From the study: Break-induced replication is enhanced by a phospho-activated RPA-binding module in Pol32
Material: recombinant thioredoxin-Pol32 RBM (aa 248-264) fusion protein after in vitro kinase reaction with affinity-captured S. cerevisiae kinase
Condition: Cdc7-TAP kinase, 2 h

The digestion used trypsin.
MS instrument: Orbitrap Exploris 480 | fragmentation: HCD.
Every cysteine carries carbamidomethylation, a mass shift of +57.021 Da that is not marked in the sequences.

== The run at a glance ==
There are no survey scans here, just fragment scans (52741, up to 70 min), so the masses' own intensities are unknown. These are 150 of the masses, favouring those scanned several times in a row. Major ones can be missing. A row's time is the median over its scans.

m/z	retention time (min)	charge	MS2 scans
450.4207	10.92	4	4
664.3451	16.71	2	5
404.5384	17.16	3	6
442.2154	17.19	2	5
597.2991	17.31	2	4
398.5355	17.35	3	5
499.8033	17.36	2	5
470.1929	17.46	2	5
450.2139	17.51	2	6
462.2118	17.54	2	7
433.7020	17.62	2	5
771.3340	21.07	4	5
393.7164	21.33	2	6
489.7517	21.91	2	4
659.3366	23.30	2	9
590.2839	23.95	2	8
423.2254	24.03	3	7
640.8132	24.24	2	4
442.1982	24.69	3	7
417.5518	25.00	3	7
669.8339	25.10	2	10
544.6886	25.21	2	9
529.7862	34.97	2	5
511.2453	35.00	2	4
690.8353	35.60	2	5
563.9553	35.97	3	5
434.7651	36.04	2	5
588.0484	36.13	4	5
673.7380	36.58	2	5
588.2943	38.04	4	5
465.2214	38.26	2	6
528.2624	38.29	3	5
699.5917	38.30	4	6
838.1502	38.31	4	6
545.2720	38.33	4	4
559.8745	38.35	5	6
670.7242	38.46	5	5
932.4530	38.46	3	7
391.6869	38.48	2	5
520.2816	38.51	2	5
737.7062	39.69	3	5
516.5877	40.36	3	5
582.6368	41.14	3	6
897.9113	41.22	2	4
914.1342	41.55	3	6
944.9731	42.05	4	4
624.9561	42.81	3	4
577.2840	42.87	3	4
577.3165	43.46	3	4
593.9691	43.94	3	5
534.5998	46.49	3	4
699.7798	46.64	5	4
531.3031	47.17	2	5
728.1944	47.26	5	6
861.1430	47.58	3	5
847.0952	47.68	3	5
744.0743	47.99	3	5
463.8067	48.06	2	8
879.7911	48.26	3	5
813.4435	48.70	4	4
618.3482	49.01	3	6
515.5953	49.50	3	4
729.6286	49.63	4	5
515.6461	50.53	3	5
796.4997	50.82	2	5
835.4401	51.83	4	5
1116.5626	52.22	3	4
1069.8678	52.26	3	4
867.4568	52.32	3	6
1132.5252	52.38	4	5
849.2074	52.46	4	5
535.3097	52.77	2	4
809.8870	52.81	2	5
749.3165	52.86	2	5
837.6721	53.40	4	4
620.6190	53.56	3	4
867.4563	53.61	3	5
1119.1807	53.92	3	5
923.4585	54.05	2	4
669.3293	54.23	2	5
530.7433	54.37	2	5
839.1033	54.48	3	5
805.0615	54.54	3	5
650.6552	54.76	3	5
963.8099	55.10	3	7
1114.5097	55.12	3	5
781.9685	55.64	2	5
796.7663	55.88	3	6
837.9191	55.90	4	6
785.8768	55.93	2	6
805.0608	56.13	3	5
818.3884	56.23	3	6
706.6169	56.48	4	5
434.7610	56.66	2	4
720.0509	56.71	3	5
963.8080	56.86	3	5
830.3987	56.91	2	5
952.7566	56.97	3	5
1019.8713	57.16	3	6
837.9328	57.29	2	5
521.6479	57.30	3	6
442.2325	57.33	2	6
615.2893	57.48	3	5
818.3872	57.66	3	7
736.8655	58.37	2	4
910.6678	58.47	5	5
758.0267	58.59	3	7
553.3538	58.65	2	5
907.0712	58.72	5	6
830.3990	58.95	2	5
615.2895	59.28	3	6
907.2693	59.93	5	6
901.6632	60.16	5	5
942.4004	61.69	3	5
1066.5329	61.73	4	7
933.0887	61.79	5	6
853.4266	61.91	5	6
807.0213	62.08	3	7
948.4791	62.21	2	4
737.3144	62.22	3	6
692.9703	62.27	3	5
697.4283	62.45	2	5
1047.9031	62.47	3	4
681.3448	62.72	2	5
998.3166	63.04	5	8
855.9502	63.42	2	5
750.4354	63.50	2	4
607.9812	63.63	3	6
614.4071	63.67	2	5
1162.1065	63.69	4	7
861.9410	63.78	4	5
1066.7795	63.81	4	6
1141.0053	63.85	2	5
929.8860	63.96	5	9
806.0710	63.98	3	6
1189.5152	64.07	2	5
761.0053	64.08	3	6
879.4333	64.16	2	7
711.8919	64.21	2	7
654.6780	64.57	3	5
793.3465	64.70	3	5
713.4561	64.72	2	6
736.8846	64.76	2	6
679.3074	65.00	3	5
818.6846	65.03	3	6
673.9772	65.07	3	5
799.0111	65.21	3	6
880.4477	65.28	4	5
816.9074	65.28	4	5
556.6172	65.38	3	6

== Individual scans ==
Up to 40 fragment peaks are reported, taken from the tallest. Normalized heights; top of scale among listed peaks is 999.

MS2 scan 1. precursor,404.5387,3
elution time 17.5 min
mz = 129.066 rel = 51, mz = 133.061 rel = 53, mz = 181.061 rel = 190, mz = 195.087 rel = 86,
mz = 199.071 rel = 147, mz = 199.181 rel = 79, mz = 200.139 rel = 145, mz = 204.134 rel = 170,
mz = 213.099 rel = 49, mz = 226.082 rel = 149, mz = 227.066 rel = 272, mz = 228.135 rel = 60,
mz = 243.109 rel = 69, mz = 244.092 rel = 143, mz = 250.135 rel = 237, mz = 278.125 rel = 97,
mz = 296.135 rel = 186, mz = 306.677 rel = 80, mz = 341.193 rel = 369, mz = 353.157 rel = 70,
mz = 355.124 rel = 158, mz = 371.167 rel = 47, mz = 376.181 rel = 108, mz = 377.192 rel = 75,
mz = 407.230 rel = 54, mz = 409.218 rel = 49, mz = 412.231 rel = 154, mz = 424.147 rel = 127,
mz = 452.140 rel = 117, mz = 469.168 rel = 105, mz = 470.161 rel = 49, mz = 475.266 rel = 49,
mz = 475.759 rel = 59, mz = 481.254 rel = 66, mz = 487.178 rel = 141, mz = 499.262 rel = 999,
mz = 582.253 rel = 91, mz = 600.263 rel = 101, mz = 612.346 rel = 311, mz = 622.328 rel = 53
Marked peaks: {"internal-HG": 195.087, "internal-NL-CO": 200.139, "y2": 204.134, "b2-H2O": 227.066, "internal-NL": 228.135, "internal-QN": 243.109, "internal-DQ": 244.092, "y5^2+": 250.135, "internal-SAH-H2O": 278.125, "internal-SAH": 296.135, "y6^2+": 306.677, "y3": 341.193, "internal-SAHG": 353.157, "b3-H2O": 355.124, "internal-ISAH": 409.218, "y4": 412.231, "b4-H2O": 469.168, "y9-H2O^2+": 475.266, "y9-NH3^2+": 475.759, "y5-H2O": 481.254, "b4": 487.178, "y5": 499.262, "b5-H2O": 582.253, "b5": 600.263, "y6": 612.346}
Candidate sequences:
1. EDQNLISAHGK - very high

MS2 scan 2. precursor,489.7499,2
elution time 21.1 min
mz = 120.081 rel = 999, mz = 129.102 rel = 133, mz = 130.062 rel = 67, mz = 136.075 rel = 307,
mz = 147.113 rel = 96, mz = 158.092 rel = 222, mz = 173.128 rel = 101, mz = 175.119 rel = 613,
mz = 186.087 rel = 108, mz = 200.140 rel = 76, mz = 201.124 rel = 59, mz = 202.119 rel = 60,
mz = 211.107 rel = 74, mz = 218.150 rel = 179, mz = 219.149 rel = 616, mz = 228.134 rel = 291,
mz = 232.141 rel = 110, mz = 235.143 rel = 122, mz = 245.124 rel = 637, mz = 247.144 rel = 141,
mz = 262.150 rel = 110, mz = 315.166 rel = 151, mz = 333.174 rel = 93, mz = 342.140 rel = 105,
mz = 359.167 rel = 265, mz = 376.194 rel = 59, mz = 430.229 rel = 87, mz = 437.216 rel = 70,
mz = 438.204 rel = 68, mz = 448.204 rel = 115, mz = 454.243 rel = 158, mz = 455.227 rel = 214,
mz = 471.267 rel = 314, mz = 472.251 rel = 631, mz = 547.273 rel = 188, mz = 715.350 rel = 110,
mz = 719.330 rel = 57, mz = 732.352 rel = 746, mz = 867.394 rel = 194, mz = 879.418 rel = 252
Marked peaks: {"Imm-F": 120.081, "y1-H2O": 129.102, "y1": 147.113, "internal-GQ-CO": 158.092, "internal-GQ": 186.087, "y2-H2O": 200.140, "y2-NH3": 201.124, "y2": 218.150, "a2": 219.149, "internal-QV": 228.134, "b2": 247.144, "y3-H2O": 315.166, "y3": 333.174, "y4": 448.204, "y5": 547.273, "y7": 732.352, "y8": 879.418}
Candidate sequences:
1. VFGQVDDAK - very high

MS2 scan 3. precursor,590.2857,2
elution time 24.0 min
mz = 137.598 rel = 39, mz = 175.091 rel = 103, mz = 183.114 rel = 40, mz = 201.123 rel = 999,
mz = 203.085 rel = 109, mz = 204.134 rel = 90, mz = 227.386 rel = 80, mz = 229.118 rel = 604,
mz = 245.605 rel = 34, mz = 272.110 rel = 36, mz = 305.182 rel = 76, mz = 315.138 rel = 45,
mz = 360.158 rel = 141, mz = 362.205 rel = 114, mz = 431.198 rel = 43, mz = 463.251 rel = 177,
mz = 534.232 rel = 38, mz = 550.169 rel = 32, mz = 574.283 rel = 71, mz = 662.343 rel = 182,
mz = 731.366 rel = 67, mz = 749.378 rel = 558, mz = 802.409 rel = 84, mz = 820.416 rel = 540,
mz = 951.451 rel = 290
Marked peaks: {"internal-MA-CO": 175.091, "a2": 201.123, "internal-MA": 203.085, "y2": 204.134, "b2": 229.118, "y3": 305.182, "b3": 360.158, "y4": 362.205, "b4": 431.198, "y5": 463.251, "y6-NH3": 574.283, "y7": 662.343, "y8-H2O": 731.366, "y8": 749.378, "y9-H2O": 802.409, "y9": 820.416, "y10": 951.451}
Candidate sequences:
1. DLMASAQTGTGK - very high

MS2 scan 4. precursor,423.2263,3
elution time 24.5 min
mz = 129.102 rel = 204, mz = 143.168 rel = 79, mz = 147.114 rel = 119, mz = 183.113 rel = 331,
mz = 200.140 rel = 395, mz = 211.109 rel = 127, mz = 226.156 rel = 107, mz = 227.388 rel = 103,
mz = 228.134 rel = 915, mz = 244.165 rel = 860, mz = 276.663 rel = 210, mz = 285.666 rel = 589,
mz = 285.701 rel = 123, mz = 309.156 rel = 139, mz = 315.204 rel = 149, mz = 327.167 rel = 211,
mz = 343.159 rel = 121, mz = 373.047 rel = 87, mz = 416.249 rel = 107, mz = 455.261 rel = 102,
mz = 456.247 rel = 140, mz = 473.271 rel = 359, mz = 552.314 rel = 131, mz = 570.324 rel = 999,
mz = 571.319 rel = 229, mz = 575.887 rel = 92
Marked peaks: {"y1-H2O": 129.102, "y1": 147.114, "a2": 200.140, "b2-NH3": 211.109, "y2-H2O": 226.156, "b2": 228.134, "y2": 244.165, "y6-H2O^2+": 276.663, "y6^2+": 285.666, "y3": 315.204, "internal-PGTA": 327.167, "internal-NID": 343.159, "y4": 416.249, "y5-H2O": 455.261, "b4": 456.247, "y5": 473.271, "y6-H2O": 552.314, "y6": 570.324}
Candidate sequences:
1. LNIDQNPGTAPK - very high

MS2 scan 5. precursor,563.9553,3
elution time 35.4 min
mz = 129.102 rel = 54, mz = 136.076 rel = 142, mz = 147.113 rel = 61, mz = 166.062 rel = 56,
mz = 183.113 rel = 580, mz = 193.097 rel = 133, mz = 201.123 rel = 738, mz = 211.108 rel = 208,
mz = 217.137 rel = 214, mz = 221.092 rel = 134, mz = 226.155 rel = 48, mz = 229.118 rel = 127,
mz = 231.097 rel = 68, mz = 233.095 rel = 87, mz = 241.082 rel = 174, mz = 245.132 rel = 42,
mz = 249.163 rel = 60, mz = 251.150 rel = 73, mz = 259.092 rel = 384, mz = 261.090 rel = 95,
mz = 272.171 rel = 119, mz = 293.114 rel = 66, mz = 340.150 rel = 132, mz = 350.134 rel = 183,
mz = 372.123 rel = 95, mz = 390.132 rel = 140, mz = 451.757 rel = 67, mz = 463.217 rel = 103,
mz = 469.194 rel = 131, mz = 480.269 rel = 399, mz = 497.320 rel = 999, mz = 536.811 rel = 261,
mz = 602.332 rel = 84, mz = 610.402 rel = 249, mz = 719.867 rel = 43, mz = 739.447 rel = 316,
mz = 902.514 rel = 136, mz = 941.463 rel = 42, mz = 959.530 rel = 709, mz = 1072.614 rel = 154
Marked peaks: {"Imm-Y": 136.076, "internal-GY-CO": 193.097, "a2": 201.123, "b2-H2O": 211.108, "internal-MI-CO": 217.137, "internal-GY": 221.092, "internal-PK": 226.155, "b2": 229.118, "internal-EE-CO": 231.097, "internal-EM-CO": 233.095, "internal-EE-H2O": 241.082, "internal-MI": 245.132, "y4^2+": 249.163, "internal-EE": 259.092, "internal-EM": 261.090, "y2": 272.171, "internal-YE": 293.114, "b3-H2O": 340.150, "internal-GYE": 350.134, "internal-EEM-H2O": 372.123, "internal-EEM": 390.132, "y7^2+": 451.757, "internal-IGYE": 463.217, "b4-H2O": 469.194, "y8^2+": 480.269, "y4": 497.320, "y9^2+": 536.811, "y10^2+": 602.332, "y5": 610.402, "y6": 739.447, "y7": 902.514, "y8": 959.530, "y9": 1072.614}
Candidate sequences:
1. EVEEMIGYEIPKPR - very high

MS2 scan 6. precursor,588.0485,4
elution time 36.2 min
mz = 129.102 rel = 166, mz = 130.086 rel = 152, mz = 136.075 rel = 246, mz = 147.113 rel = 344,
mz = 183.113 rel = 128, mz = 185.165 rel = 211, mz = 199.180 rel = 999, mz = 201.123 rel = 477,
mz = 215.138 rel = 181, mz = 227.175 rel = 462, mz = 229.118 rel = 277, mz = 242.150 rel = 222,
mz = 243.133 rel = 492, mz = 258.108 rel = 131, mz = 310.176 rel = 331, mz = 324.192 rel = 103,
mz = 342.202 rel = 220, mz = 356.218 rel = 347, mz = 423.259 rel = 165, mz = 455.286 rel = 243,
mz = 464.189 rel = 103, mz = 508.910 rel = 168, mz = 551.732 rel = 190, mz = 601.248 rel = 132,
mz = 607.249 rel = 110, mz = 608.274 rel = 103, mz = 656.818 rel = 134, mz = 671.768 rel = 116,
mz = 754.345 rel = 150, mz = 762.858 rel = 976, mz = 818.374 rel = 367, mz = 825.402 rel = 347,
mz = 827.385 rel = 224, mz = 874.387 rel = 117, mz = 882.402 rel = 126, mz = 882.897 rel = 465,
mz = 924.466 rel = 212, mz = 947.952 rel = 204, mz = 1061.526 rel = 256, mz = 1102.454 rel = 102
Marked peaks: {"y1-H2O": 129.102, "y1-NH3": 130.086, "Imm-Y": 136.075, "y1": 147.113, "a2": 199.180, "internal-EV-CO": 201.123, "internal-LE-CO": 215.138, "b2": 227.175, "internal-EV": 229.118, "internal-LQ": 242.150, "internal-LE": 243.133, "internal-QE": 258.108, "y2": 310.176, "internal-LEV-H2O": 324.192, "internal-LEV": 342.202, "b3": 356.218, "y3": 423.259, "b4": 455.286, "internal-PDNH": 464.189, "y13^3+": 508.910, "internal-PDNHH": 601.248, "y11^2+": 656.818, "y13-NH3^2+": 754.345, "y13^2+": 762.858, "y14-H2O^2+": 818.374, "y7": 825.402, "y14^2+": 827.385, "y15-H2O^2+": 882.402, "y15-NH3^2+": 882.897, "y8": 924.466, "y16^2+": 947.952, "y9": 1061.526}
Candidate sequences:
1. ILEVLQEPDNHHVSAEDLYK - very high

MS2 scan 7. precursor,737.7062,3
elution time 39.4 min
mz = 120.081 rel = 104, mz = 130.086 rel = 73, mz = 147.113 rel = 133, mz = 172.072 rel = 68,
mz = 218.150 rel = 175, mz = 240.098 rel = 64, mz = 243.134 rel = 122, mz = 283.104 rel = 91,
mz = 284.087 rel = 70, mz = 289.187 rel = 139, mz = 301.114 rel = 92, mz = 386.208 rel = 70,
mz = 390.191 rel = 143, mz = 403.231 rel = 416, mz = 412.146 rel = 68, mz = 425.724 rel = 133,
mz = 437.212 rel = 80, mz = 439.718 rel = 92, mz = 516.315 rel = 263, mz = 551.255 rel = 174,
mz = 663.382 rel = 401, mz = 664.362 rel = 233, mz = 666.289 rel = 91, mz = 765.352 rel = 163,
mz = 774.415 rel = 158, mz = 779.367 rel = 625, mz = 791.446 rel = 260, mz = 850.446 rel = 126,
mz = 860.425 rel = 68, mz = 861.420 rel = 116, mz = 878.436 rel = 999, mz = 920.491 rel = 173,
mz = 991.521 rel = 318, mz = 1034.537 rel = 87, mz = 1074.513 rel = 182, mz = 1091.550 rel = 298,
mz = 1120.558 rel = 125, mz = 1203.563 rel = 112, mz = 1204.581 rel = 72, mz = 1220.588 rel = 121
Marked peaks: {"Imm-F": 120.081, "y1-NH3": 130.086, "y1": 147.113, "internal-GN": 172.072, "y2": 218.150, "internal-LE": 243.134, "internal-EGN-H2O": 283.104, "y3": 289.187, "internal-EGN": 301.114, "y4-NH3": 386.208, "b7^2+": 390.191, "y4": 403.231, "b4": 437.212, "b8^2+": 439.718, "y5": 516.315, "b5": 551.255, "y6": 663.382, "y7-NH3": 774.415, "b7": 779.367, "y7": 791.446, "a8": 850.446, "b8-H2O": 860.425, "b8-NH3": 861.420, "b8": 878.436, "y8": 920.491, "b9": 991.521, "y9": 1034.537, "y10-NH3": 1074.513, "y10": 1091.550, "b10": 1120.558, "y11-NH3": 1203.563, "y11": 1220.588}
Candidate sequences:
1. LGEHNIDVLEGNEQFINAAK - very high

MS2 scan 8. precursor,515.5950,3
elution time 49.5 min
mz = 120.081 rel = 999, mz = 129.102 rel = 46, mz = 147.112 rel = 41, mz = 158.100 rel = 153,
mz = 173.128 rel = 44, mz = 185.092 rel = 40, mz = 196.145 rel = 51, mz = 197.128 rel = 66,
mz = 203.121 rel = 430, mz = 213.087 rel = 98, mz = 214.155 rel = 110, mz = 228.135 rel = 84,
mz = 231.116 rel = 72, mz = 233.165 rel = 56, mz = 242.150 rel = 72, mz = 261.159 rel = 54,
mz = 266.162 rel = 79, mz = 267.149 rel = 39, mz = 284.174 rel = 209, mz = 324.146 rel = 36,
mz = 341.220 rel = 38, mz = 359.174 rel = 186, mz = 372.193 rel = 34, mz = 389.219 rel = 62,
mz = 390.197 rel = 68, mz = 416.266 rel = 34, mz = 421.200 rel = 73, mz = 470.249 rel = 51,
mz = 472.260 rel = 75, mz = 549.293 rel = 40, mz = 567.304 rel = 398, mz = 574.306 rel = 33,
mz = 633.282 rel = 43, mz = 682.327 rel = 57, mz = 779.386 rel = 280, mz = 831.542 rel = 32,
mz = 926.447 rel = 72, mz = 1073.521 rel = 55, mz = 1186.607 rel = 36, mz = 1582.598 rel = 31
Marked peaks: {"Imm-F": 120.081, "y1-H2O": 129.102, "y1": 147.112, "internal-PD-CO": 185.092, "a2": 203.121, "internal-PD": 213.087, "internal-QL-CO": 214.155, "internal-VQ": 228.135, "b2": 231.116, "internal-LF-CO": 233.165, "internal-QL": 242.150, "internal-LF": 261.159, "y2-H2O": 266.162, "y2-NH3": 267.149, "y2": 284.174, "internal-WH": 324.146, "internal-VQL": 341.220, "b3": 359.174, "internal-QLF": 389.219, "y6^2+": 390.197, "internal-PWH": 421.200, "y3": 470.249, "b4": 472.260, "y4-H2O": 549.293, "y4": 567.304, "internal-PDPWH": 633.282, "y5": 682.327, "y6": 779.386, "y7": 926.447, "y8": 1073.521, "y9": 1186.607}
Candidate sequences:
1. MVQLFFPDPWHK - very high

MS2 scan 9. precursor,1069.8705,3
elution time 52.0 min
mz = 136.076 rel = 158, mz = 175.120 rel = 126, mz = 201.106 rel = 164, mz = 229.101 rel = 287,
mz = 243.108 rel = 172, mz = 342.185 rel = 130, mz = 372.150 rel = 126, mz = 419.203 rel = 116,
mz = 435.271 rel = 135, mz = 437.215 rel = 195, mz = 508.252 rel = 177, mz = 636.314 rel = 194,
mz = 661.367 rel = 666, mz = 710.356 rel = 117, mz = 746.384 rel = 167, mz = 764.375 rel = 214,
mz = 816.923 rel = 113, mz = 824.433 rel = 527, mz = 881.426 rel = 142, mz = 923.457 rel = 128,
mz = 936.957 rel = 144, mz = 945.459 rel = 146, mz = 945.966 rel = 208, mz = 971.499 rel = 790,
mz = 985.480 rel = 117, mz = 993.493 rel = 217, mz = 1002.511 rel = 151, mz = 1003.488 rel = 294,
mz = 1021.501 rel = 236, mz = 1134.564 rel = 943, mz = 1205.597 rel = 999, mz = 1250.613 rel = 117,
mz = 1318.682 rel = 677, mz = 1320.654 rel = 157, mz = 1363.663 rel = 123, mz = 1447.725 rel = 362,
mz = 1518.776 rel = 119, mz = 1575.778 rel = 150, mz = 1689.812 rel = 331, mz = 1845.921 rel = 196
Marked peaks: {"Imm-Y": 136.076, "y1": 175.120, "internal-PM-CO": 201.106, "internal-PM": 229.101, "internal-NQ": 243.108, "internal-PMI": 342.185, "internal-NQE": 372.150, "b4-H2O": 419.203, "y3": 435.271, "b4": 437.215, "b5": 508.252, "b6": 636.314, "y5": 661.367, "b13^2+": 710.356, "b7": 764.375, "b15^2+": 816.923, "y6": 824.433, "y15^2+": 923.457, "b17-NH3^2+": 936.957, "b17^2+": 945.459, "b17^2+ 13C": 945.966, "y7": 971.499, "b18-NH3^2+": 993.493, "b9-H2O": 1003.488, "b9": 1021.501, "y8": 1134.564, "y9": 1205.597, "y10": 1318.682, "y11": 1447.725, "b14": 1518.776, "y12": 1575.778, "y13": 1689.812, "y15": 1845.921}
Candidate sequences:
1. EGIHAQQKEPMIGVNQELAYFYPELFR - very high

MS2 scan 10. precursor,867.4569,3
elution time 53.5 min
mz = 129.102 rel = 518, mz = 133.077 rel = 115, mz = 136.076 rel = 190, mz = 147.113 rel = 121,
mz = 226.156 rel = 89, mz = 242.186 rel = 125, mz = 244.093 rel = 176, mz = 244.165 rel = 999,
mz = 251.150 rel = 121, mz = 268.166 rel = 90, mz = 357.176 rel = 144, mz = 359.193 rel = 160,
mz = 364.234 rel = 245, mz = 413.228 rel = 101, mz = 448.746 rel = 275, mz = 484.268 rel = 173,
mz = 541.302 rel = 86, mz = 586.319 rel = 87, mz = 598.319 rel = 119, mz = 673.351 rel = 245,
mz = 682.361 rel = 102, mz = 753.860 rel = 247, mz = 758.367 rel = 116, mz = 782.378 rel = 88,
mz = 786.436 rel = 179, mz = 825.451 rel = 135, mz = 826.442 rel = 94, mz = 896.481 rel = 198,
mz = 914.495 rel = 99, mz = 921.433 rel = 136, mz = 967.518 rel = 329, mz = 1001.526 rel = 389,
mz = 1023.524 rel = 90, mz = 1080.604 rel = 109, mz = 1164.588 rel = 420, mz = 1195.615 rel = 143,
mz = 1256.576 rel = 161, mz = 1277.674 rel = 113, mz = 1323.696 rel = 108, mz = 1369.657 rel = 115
Marked peaks: {"y1-H2O": 129.102, "Imm-Y": 136.076, "y1": 147.113, "y2-H2O": 226.156, "internal-LK": 242.186, "internal-DQ": 244.093, "y2": 244.165, "b3-H2O": 268.166, "internal-LDQ": 357.176, "y3": 359.193, "b8^2+": 413.228, "b9^2+": 448.746, "b10^2+": 484.268, "y5": 586.319, "b12^2+": 598.319, "y6": 673.351, "y7": 786.436, "b8": 825.451, "b9": 896.481, "y8": 914.495, "b10": 967.518, "y9": 1001.526, "b11": 1080.604, "y10": 1164.588, "y11": 1277.674, "b13": 1323.696}
Candidate sequences:
1. ATLKPEGQAALDQLYSQLSNLDPK - very high

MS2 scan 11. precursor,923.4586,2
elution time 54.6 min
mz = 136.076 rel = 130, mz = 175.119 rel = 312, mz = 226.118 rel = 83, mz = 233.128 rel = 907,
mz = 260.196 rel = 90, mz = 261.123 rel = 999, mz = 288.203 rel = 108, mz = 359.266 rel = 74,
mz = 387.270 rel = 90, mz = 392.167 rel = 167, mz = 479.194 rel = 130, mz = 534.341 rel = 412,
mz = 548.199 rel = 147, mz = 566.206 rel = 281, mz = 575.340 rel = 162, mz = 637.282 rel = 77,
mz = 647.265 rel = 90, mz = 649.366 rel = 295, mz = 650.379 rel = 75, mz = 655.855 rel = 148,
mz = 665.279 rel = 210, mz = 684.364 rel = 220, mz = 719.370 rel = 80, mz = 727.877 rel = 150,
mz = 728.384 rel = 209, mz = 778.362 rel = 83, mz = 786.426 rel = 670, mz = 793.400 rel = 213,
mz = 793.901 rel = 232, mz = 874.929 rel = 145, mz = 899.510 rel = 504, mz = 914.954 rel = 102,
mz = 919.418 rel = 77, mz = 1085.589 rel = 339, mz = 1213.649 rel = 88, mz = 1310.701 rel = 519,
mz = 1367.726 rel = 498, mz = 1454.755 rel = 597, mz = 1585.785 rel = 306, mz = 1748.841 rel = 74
Marked peaks: {"Imm-Y": 136.076, "y1": 175.119, "internal-PQ": 226.118, "a2": 233.128, "b2": 261.123, "y2": 288.203, "y3": 387.270, "b3": 392.167, "b4": 479.194, "y4": 534.341, "y5": 649.366, "y10^2+": 655.855, "y11^2+": 684.364, "y12-NH3^2+": 719.370, "y12^2+": 727.877, "y12^2+ 13C": 728.384, "y6": 786.426, "y13^2+": 793.400, "y13^2+ 13C": 793.901, "y14^2+": 874.929, "y7": 899.510, "parent-NH3^2+": 914.954, "y8": 1085.589, "y9": 1213.649, "y10": 1310.701, "y11": 1367.726, "y12": 1454.755, "y13": 1585.785, "y14": 1748.841}
Candidate sequences:
1. PYMSGPQWLHDFVLR - very high

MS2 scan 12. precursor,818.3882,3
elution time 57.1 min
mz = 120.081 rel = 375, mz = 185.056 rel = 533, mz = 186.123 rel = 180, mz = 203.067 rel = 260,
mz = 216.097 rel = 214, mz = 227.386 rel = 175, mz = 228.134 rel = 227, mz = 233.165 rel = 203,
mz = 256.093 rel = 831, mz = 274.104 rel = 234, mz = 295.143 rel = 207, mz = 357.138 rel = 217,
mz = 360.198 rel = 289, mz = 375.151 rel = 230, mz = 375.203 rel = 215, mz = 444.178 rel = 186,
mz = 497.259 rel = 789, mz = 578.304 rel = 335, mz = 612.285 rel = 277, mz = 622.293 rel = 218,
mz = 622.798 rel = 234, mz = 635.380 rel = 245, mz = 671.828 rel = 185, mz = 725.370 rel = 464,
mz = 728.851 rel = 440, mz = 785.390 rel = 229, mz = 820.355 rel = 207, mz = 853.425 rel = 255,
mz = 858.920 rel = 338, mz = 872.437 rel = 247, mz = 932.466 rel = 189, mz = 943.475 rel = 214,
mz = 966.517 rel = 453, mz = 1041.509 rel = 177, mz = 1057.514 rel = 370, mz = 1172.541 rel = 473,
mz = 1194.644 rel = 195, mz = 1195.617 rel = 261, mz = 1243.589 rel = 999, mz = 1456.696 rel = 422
Marked peaks: {"Imm-F": 120.081, "b2-H2O": 185.056, "b2": 203.067, "internal-SQ": 216.097, "internal-IN": 228.134, "b3-H2O": 256.093, "b3": 274.104, "internal-FF": 295.143, "b4-H2O": 357.138, "y3": 360.198, "b4": 375.151, "internal-FIN": 375.203, "b5-H2O": 444.178, "y4": 497.259, "y5": 612.285, "y11^2+": 622.293, "y11^2+ 13C": 622.798, "y12^2+": 671.828, "y6": 725.370, "y13^2+": 728.851, "y14^2+": 785.390, "y15^2+": 858.920, "y7": 872.437, "y16^2+": 932.466, "y8": 943.475, "y9": 1057.514, "y10": 1172.541, "y11": 1243.589, "y13": 1456.696}
Candidate sequences:
1. DSATSQFFINVADNAFLDHGQR - very high

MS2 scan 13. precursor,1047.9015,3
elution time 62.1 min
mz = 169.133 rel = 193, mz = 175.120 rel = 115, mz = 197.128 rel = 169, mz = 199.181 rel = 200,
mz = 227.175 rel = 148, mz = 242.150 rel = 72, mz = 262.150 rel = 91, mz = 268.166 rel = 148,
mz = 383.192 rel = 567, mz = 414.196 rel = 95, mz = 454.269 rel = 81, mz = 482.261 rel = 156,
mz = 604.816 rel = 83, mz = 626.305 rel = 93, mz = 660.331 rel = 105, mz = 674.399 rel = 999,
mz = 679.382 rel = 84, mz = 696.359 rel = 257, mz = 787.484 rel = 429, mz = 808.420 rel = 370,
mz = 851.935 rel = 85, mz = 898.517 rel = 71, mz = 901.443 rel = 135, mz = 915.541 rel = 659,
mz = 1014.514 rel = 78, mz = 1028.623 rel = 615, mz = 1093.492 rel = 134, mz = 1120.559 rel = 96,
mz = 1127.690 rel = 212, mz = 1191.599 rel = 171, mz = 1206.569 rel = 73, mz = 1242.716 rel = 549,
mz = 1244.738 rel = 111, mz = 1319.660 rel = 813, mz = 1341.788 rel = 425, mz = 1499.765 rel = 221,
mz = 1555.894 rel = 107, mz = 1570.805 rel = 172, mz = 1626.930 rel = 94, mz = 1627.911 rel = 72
Marked peaks: {"internal-PV-CO": 169.133, "y1": 175.120, "internal-PV": 197.128, "a2": 199.181, "b2": 227.175, "internal-IQ": 242.150, "internal-PVA": 268.166, "internal-PVAD": 383.192, "internal-PVADV": 482.261, "b12^2+": 660.331, "y6": 674.399, "b6": 679.382, "y7": 787.484, "b7": 808.420, "y8-NH3": 898.517, "y8": 915.541, "y9": 1028.623, "b10": 1120.559, "y10": 1127.690, "b11": 1191.599, "y11": 1242.716, "b12": 1319.660, "y12": 1341.788, "y14": 1555.894, "y15": 1626.930}
Candidate sequences:
1. IITDVHEPSQAQPVADVVDVIQLPAFLAR - very high

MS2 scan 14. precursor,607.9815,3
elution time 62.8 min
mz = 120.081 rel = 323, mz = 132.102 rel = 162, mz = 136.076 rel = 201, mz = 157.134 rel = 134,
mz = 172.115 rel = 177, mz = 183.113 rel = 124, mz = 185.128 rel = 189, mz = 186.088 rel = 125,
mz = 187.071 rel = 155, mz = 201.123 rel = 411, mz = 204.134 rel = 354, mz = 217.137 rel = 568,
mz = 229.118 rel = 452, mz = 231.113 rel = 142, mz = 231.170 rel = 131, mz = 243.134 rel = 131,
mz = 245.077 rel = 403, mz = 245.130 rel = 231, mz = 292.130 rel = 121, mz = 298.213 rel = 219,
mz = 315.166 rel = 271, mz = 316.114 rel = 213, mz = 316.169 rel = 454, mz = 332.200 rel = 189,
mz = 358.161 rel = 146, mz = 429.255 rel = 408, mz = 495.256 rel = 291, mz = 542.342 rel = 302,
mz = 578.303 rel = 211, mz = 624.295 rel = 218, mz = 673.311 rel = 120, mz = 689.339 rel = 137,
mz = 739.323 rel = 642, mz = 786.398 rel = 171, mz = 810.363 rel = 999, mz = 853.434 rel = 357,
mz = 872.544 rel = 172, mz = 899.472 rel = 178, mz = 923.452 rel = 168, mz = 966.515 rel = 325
Marked peaks: {"Imm-Y": 136.076, "internal-IA-CO": 157.134, "internal-IA": 185.128, "internal-QG": 186.088, "internal-AD": 187.071, "internal-LD-CO": 201.123, "y2": 204.134, "a2": 217.137, "internal-LD": 229.118, "internal-EI": 243.134, "internal-DE": 245.077, "b2": 245.130, "internal-YQ": 292.130, "internal-IAL": 298.213, "y3-NH3": 315.166, "internal-ADE": 316.114, "b3": 316.169, "internal-LDE": 358.161, "b4": 429.255, "y4": 495.256, "b5": 542.342, "y5": 624.295, "y6": 739.323, "y7": 810.363, "y8": 923.452}
Candidate sequences:
1. MIALILDEIADEYQGK - moderate

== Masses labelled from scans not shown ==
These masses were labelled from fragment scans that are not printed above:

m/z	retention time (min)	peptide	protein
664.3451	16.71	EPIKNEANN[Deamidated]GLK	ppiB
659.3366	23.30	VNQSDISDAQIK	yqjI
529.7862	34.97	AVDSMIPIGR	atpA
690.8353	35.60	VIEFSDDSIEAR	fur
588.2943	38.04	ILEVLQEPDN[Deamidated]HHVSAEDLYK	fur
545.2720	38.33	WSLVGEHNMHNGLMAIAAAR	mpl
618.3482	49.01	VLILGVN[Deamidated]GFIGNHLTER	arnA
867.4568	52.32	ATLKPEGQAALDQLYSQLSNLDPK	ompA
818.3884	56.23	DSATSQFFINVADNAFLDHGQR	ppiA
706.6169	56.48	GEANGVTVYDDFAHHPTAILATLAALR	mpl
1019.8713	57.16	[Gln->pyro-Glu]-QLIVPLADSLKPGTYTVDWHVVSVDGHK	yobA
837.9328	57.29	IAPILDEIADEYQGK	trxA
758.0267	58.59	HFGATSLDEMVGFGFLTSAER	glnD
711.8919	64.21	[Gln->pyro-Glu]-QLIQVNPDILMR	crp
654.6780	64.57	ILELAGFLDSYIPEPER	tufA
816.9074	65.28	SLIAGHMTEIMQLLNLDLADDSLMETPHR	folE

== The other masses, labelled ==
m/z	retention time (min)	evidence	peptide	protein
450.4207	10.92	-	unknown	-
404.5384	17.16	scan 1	EDQNLISAHGK	crp
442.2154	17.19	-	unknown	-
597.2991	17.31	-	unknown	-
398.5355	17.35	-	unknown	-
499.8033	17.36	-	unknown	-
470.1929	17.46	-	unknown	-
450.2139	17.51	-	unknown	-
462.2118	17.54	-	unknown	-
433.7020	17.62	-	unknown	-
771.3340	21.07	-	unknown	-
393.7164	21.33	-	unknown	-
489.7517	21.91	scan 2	VFGQVDDAK	rluB
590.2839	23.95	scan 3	DLMASAQTGTGK	rhlE
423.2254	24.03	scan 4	LNIDQNPGTAPK	trxA
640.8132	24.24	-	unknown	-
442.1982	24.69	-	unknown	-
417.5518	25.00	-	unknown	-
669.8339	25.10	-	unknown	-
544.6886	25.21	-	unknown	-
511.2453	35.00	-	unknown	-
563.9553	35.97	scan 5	EVEEMIGYEIPKPR	ptsP
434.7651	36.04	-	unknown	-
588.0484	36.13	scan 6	ILEVLQEPDNHHVSAEDLYK	fur
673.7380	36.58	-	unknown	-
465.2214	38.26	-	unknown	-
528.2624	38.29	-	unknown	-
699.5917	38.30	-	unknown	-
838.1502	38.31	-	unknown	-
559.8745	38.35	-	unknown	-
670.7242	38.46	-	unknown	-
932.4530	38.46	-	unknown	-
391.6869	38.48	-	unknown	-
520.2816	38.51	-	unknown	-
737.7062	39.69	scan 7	LGEHNIDVLEGNEQFINAAK	Trypsin (P00761) of Sus scrofa, a contaminant
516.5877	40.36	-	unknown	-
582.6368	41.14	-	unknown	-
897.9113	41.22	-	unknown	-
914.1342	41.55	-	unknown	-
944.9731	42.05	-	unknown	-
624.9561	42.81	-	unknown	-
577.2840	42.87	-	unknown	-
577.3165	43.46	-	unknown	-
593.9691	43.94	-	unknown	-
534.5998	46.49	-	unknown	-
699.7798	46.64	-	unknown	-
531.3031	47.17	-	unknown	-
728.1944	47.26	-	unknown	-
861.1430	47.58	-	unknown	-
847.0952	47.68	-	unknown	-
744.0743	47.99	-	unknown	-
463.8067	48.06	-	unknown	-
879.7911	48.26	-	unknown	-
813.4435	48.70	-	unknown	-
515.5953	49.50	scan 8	MVQLFFPDPWHK	trmB
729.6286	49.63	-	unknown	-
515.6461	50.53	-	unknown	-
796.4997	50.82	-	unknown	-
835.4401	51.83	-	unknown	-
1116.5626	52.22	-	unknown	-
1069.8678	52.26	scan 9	EGIHAQQKEPMIGVNQELAYFYPELFR	CSN1S1 of Bos taurus, a contaminant
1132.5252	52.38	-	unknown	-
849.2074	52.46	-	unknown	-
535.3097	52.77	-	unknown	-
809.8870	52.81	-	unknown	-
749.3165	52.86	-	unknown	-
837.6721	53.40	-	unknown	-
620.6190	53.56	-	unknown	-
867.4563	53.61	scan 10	ATLKPEGQAALDQLYSQLSNLDPK	ompA
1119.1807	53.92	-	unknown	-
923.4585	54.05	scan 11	PYMSGPQWLHDFVLR	mpl
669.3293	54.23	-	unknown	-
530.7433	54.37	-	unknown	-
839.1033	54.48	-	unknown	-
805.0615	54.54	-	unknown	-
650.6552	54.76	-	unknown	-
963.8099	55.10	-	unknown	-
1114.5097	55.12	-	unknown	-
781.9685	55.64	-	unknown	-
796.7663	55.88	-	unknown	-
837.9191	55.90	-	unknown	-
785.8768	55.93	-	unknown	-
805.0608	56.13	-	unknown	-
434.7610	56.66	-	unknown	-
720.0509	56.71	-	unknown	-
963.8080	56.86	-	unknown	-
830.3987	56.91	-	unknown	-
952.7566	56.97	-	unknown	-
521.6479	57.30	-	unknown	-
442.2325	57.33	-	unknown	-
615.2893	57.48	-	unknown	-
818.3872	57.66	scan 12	DSATSQFFINVADNAFLDHGQR	ppiA
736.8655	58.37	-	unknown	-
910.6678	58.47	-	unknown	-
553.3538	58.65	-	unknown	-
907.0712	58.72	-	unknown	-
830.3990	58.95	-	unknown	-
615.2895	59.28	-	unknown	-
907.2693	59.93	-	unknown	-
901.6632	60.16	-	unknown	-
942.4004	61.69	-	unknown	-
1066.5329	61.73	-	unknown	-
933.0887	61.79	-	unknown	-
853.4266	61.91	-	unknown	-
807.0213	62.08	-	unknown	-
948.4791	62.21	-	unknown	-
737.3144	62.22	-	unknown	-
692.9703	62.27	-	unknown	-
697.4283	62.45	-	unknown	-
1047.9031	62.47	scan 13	IITDVHEPSQAQPVADVVDVIQLPAFLAR	kdsA
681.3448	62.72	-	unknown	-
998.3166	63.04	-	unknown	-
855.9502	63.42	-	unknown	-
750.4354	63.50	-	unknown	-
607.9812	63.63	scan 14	MIALILDEIADEYQGK (uncertain)	-
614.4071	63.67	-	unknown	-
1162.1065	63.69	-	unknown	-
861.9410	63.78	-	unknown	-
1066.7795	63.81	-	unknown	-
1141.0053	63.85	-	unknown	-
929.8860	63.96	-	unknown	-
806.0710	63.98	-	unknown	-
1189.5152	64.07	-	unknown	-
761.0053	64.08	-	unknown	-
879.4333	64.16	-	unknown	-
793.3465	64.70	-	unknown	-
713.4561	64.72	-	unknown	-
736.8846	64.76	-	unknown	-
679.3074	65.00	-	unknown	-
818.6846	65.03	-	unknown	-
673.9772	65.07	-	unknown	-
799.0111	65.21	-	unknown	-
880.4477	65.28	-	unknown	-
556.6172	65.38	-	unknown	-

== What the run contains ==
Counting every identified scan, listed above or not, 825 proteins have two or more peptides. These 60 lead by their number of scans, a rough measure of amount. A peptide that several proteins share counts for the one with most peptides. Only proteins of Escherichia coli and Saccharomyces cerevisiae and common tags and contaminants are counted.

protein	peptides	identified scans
Thioredoxin 1 (trxA, P0AA27)	65	1050
cAMP-activated global transcriptional regulator CRP (crp, P0ACK0)	60	324
UDP-N-acetylmuramate--L-alanyl-gamma-D-glutamyl-meso-2,6-diaminoheptandioate ligase (mpl, P37773)	63	208
FKBP-type peptidyl-prolyl cis-trans isomerase SlyD (slyD, P0A9L1)	24	187
Phosphoenolpyruvate-dependent phosphotransferase system (ptsP, P37177)	79	167
Bifunctional uridylyltransferase/uridylyl-removing enzyme (glnD, P27249)	73	157
Trypsin (P00761, Sus scrofa), a common contaminant	32	125
Peptidyl-prolyl cis-trans isomerase A (ppiA, P0AFL5)	38	122
Aerobic glycerol-3-phosphate dehydrogenase (glpD, P13035)	43	93
Chaperone protein DnaK (dnaK, P0A6Z0)	53	89
Peptidyl-prolyl cis-trans isomerase B (ppiB, P23869)	29	76
Bifunctional polymyxin resistance protein ArnA (arnA, P77398)	49	75
Polyribonucleotide nucleotidyltransferase (pnp, Q8X9M3)	32	74
Ferric uptake regulation protein (fur, P0A9B1)	22	63
UPF0047 protein YjbQ (yjbQ, P0AF49)	20	54
Quinone-dependent D-lactate dehydrogenase (dld, P06149)	31	53
Pyruvate dehydrogenase E1 component (aceE, P0AFG9)	37	52
PTS system galactitol-specific EIIA component (gatA, P69814)	25	52
23S rRNA (guanine(745)-N(1))-methyltransferase (rlmA, P36999)	25	52
Ribosomal small subunit pseudouridine synthase A (rsuA, P0AA45)	20	52
Transcription termination factor Rho (rho, P0AG32)	28	49
Small ribosomal subunit protein bS1 (rpsA, P0AG69)	27	45
Nickel-responsive regulator (nikR, P0A6Z8)	18	45
Large ribosomal subunit protein uL2 (rplB, P60424)	22	42
Bifunctional aldehyde-alcohol dehydrogenase AdhE (adhE, P0A9Q8)	32	40
Dihydrolipoyllysine-residue acetyltransferase component of pyruvate dehydrogenase complex (aceF, P06959)	27	40
Elongation factor Tu (tufA, P0A6N3)	23	40
ATP synthase subunit alpha (atpA, P0ABB2)	27	39
Outer membrane protein A (ompA, P0A911)	17	38
Alpha-S1-casein (CSN1S1, P02662, Bos taurus), a common contaminant	11	38
Cytochrome bd-I ubiquinol oxidase subunit 1 (cydA, P0ABJ9)	24	37
Tol-Pal system protein TolB (tolB, P0A857)	21	35
GTP cyclohydrolase 1 (folE, P0A6T7)	20	35
Translation initiation factor IF-2 (infB, P0A706)	26	33
ATP synthase subunit beta (atpD, P0ABB6)	20	33
Enolase 2 (ENO2, P00925, Saccharomyces cerevisiae)	18	31
ATP-dependent RNA helicase RhlE (rhlE, P25888)	19	30
Protein YobA (yobA, P0AA57)	11	30
DNA-directed RNA polymerase subunit beta' (rpoC, P0A8T8)	28	29
Methionine synthase (metH, P13009)	25	29
DNA-directed RNA polymerase subunit beta (rpoB, P0A8V4)	22	29
DNA gyrase subunit B (gyrB, P0AES7)	22	29
Small ribosomal subunit protein uS3 (rpsC, P0A7V5)	18	29
UPF0294 protein YafD (yafD, P0A8U4)	17	29
Chaperone protein ClpB (clpB, P63285)	26	28
ATP-dependent Clp protease ATP-binding subunit ClpA (clpA, P0ABI1)	23	28
Ribonuclease E (rne, P21513)	23	28
DNA polymerase III subunit alpha (dnaE, P10443)	26	27
NADH-quinone oxidoreductase subunit C/D (nuoC, P33599)	20	27
Elongation factor G (fusA, P0A6N0)	17	27
2-oxoglutarate dehydrogenase E1 component (sucA, P0AFG5)	23	26
Keratin, type I cytoskeletal 9 (KRT9, P35527, Homo sapiens), a common contaminant	19	26
Dihydrolipoyl dehydrogenase (lpdA, P0A9P2)	18	26
tRNA (guanine-N(7)-)-methyltransferase (trmB, P0A8I6)	13	26
Transcriptional regulator YqjI (yqjI, P64588)	10	26
Small ribosomal subunit protein uS5 (rpsE, P0A7W3)	16	25
Formate acetyltransferase 1 (pflB, P09373)	24	24
PTS system mannose-specific EIIAB component (manX, P69799)	19	24
Protein RecA (recA, P0A7G8)	16	24
Heat shock protein SSA1 (SSA1, P10591, Saccharomyces cerevisiae)	16	24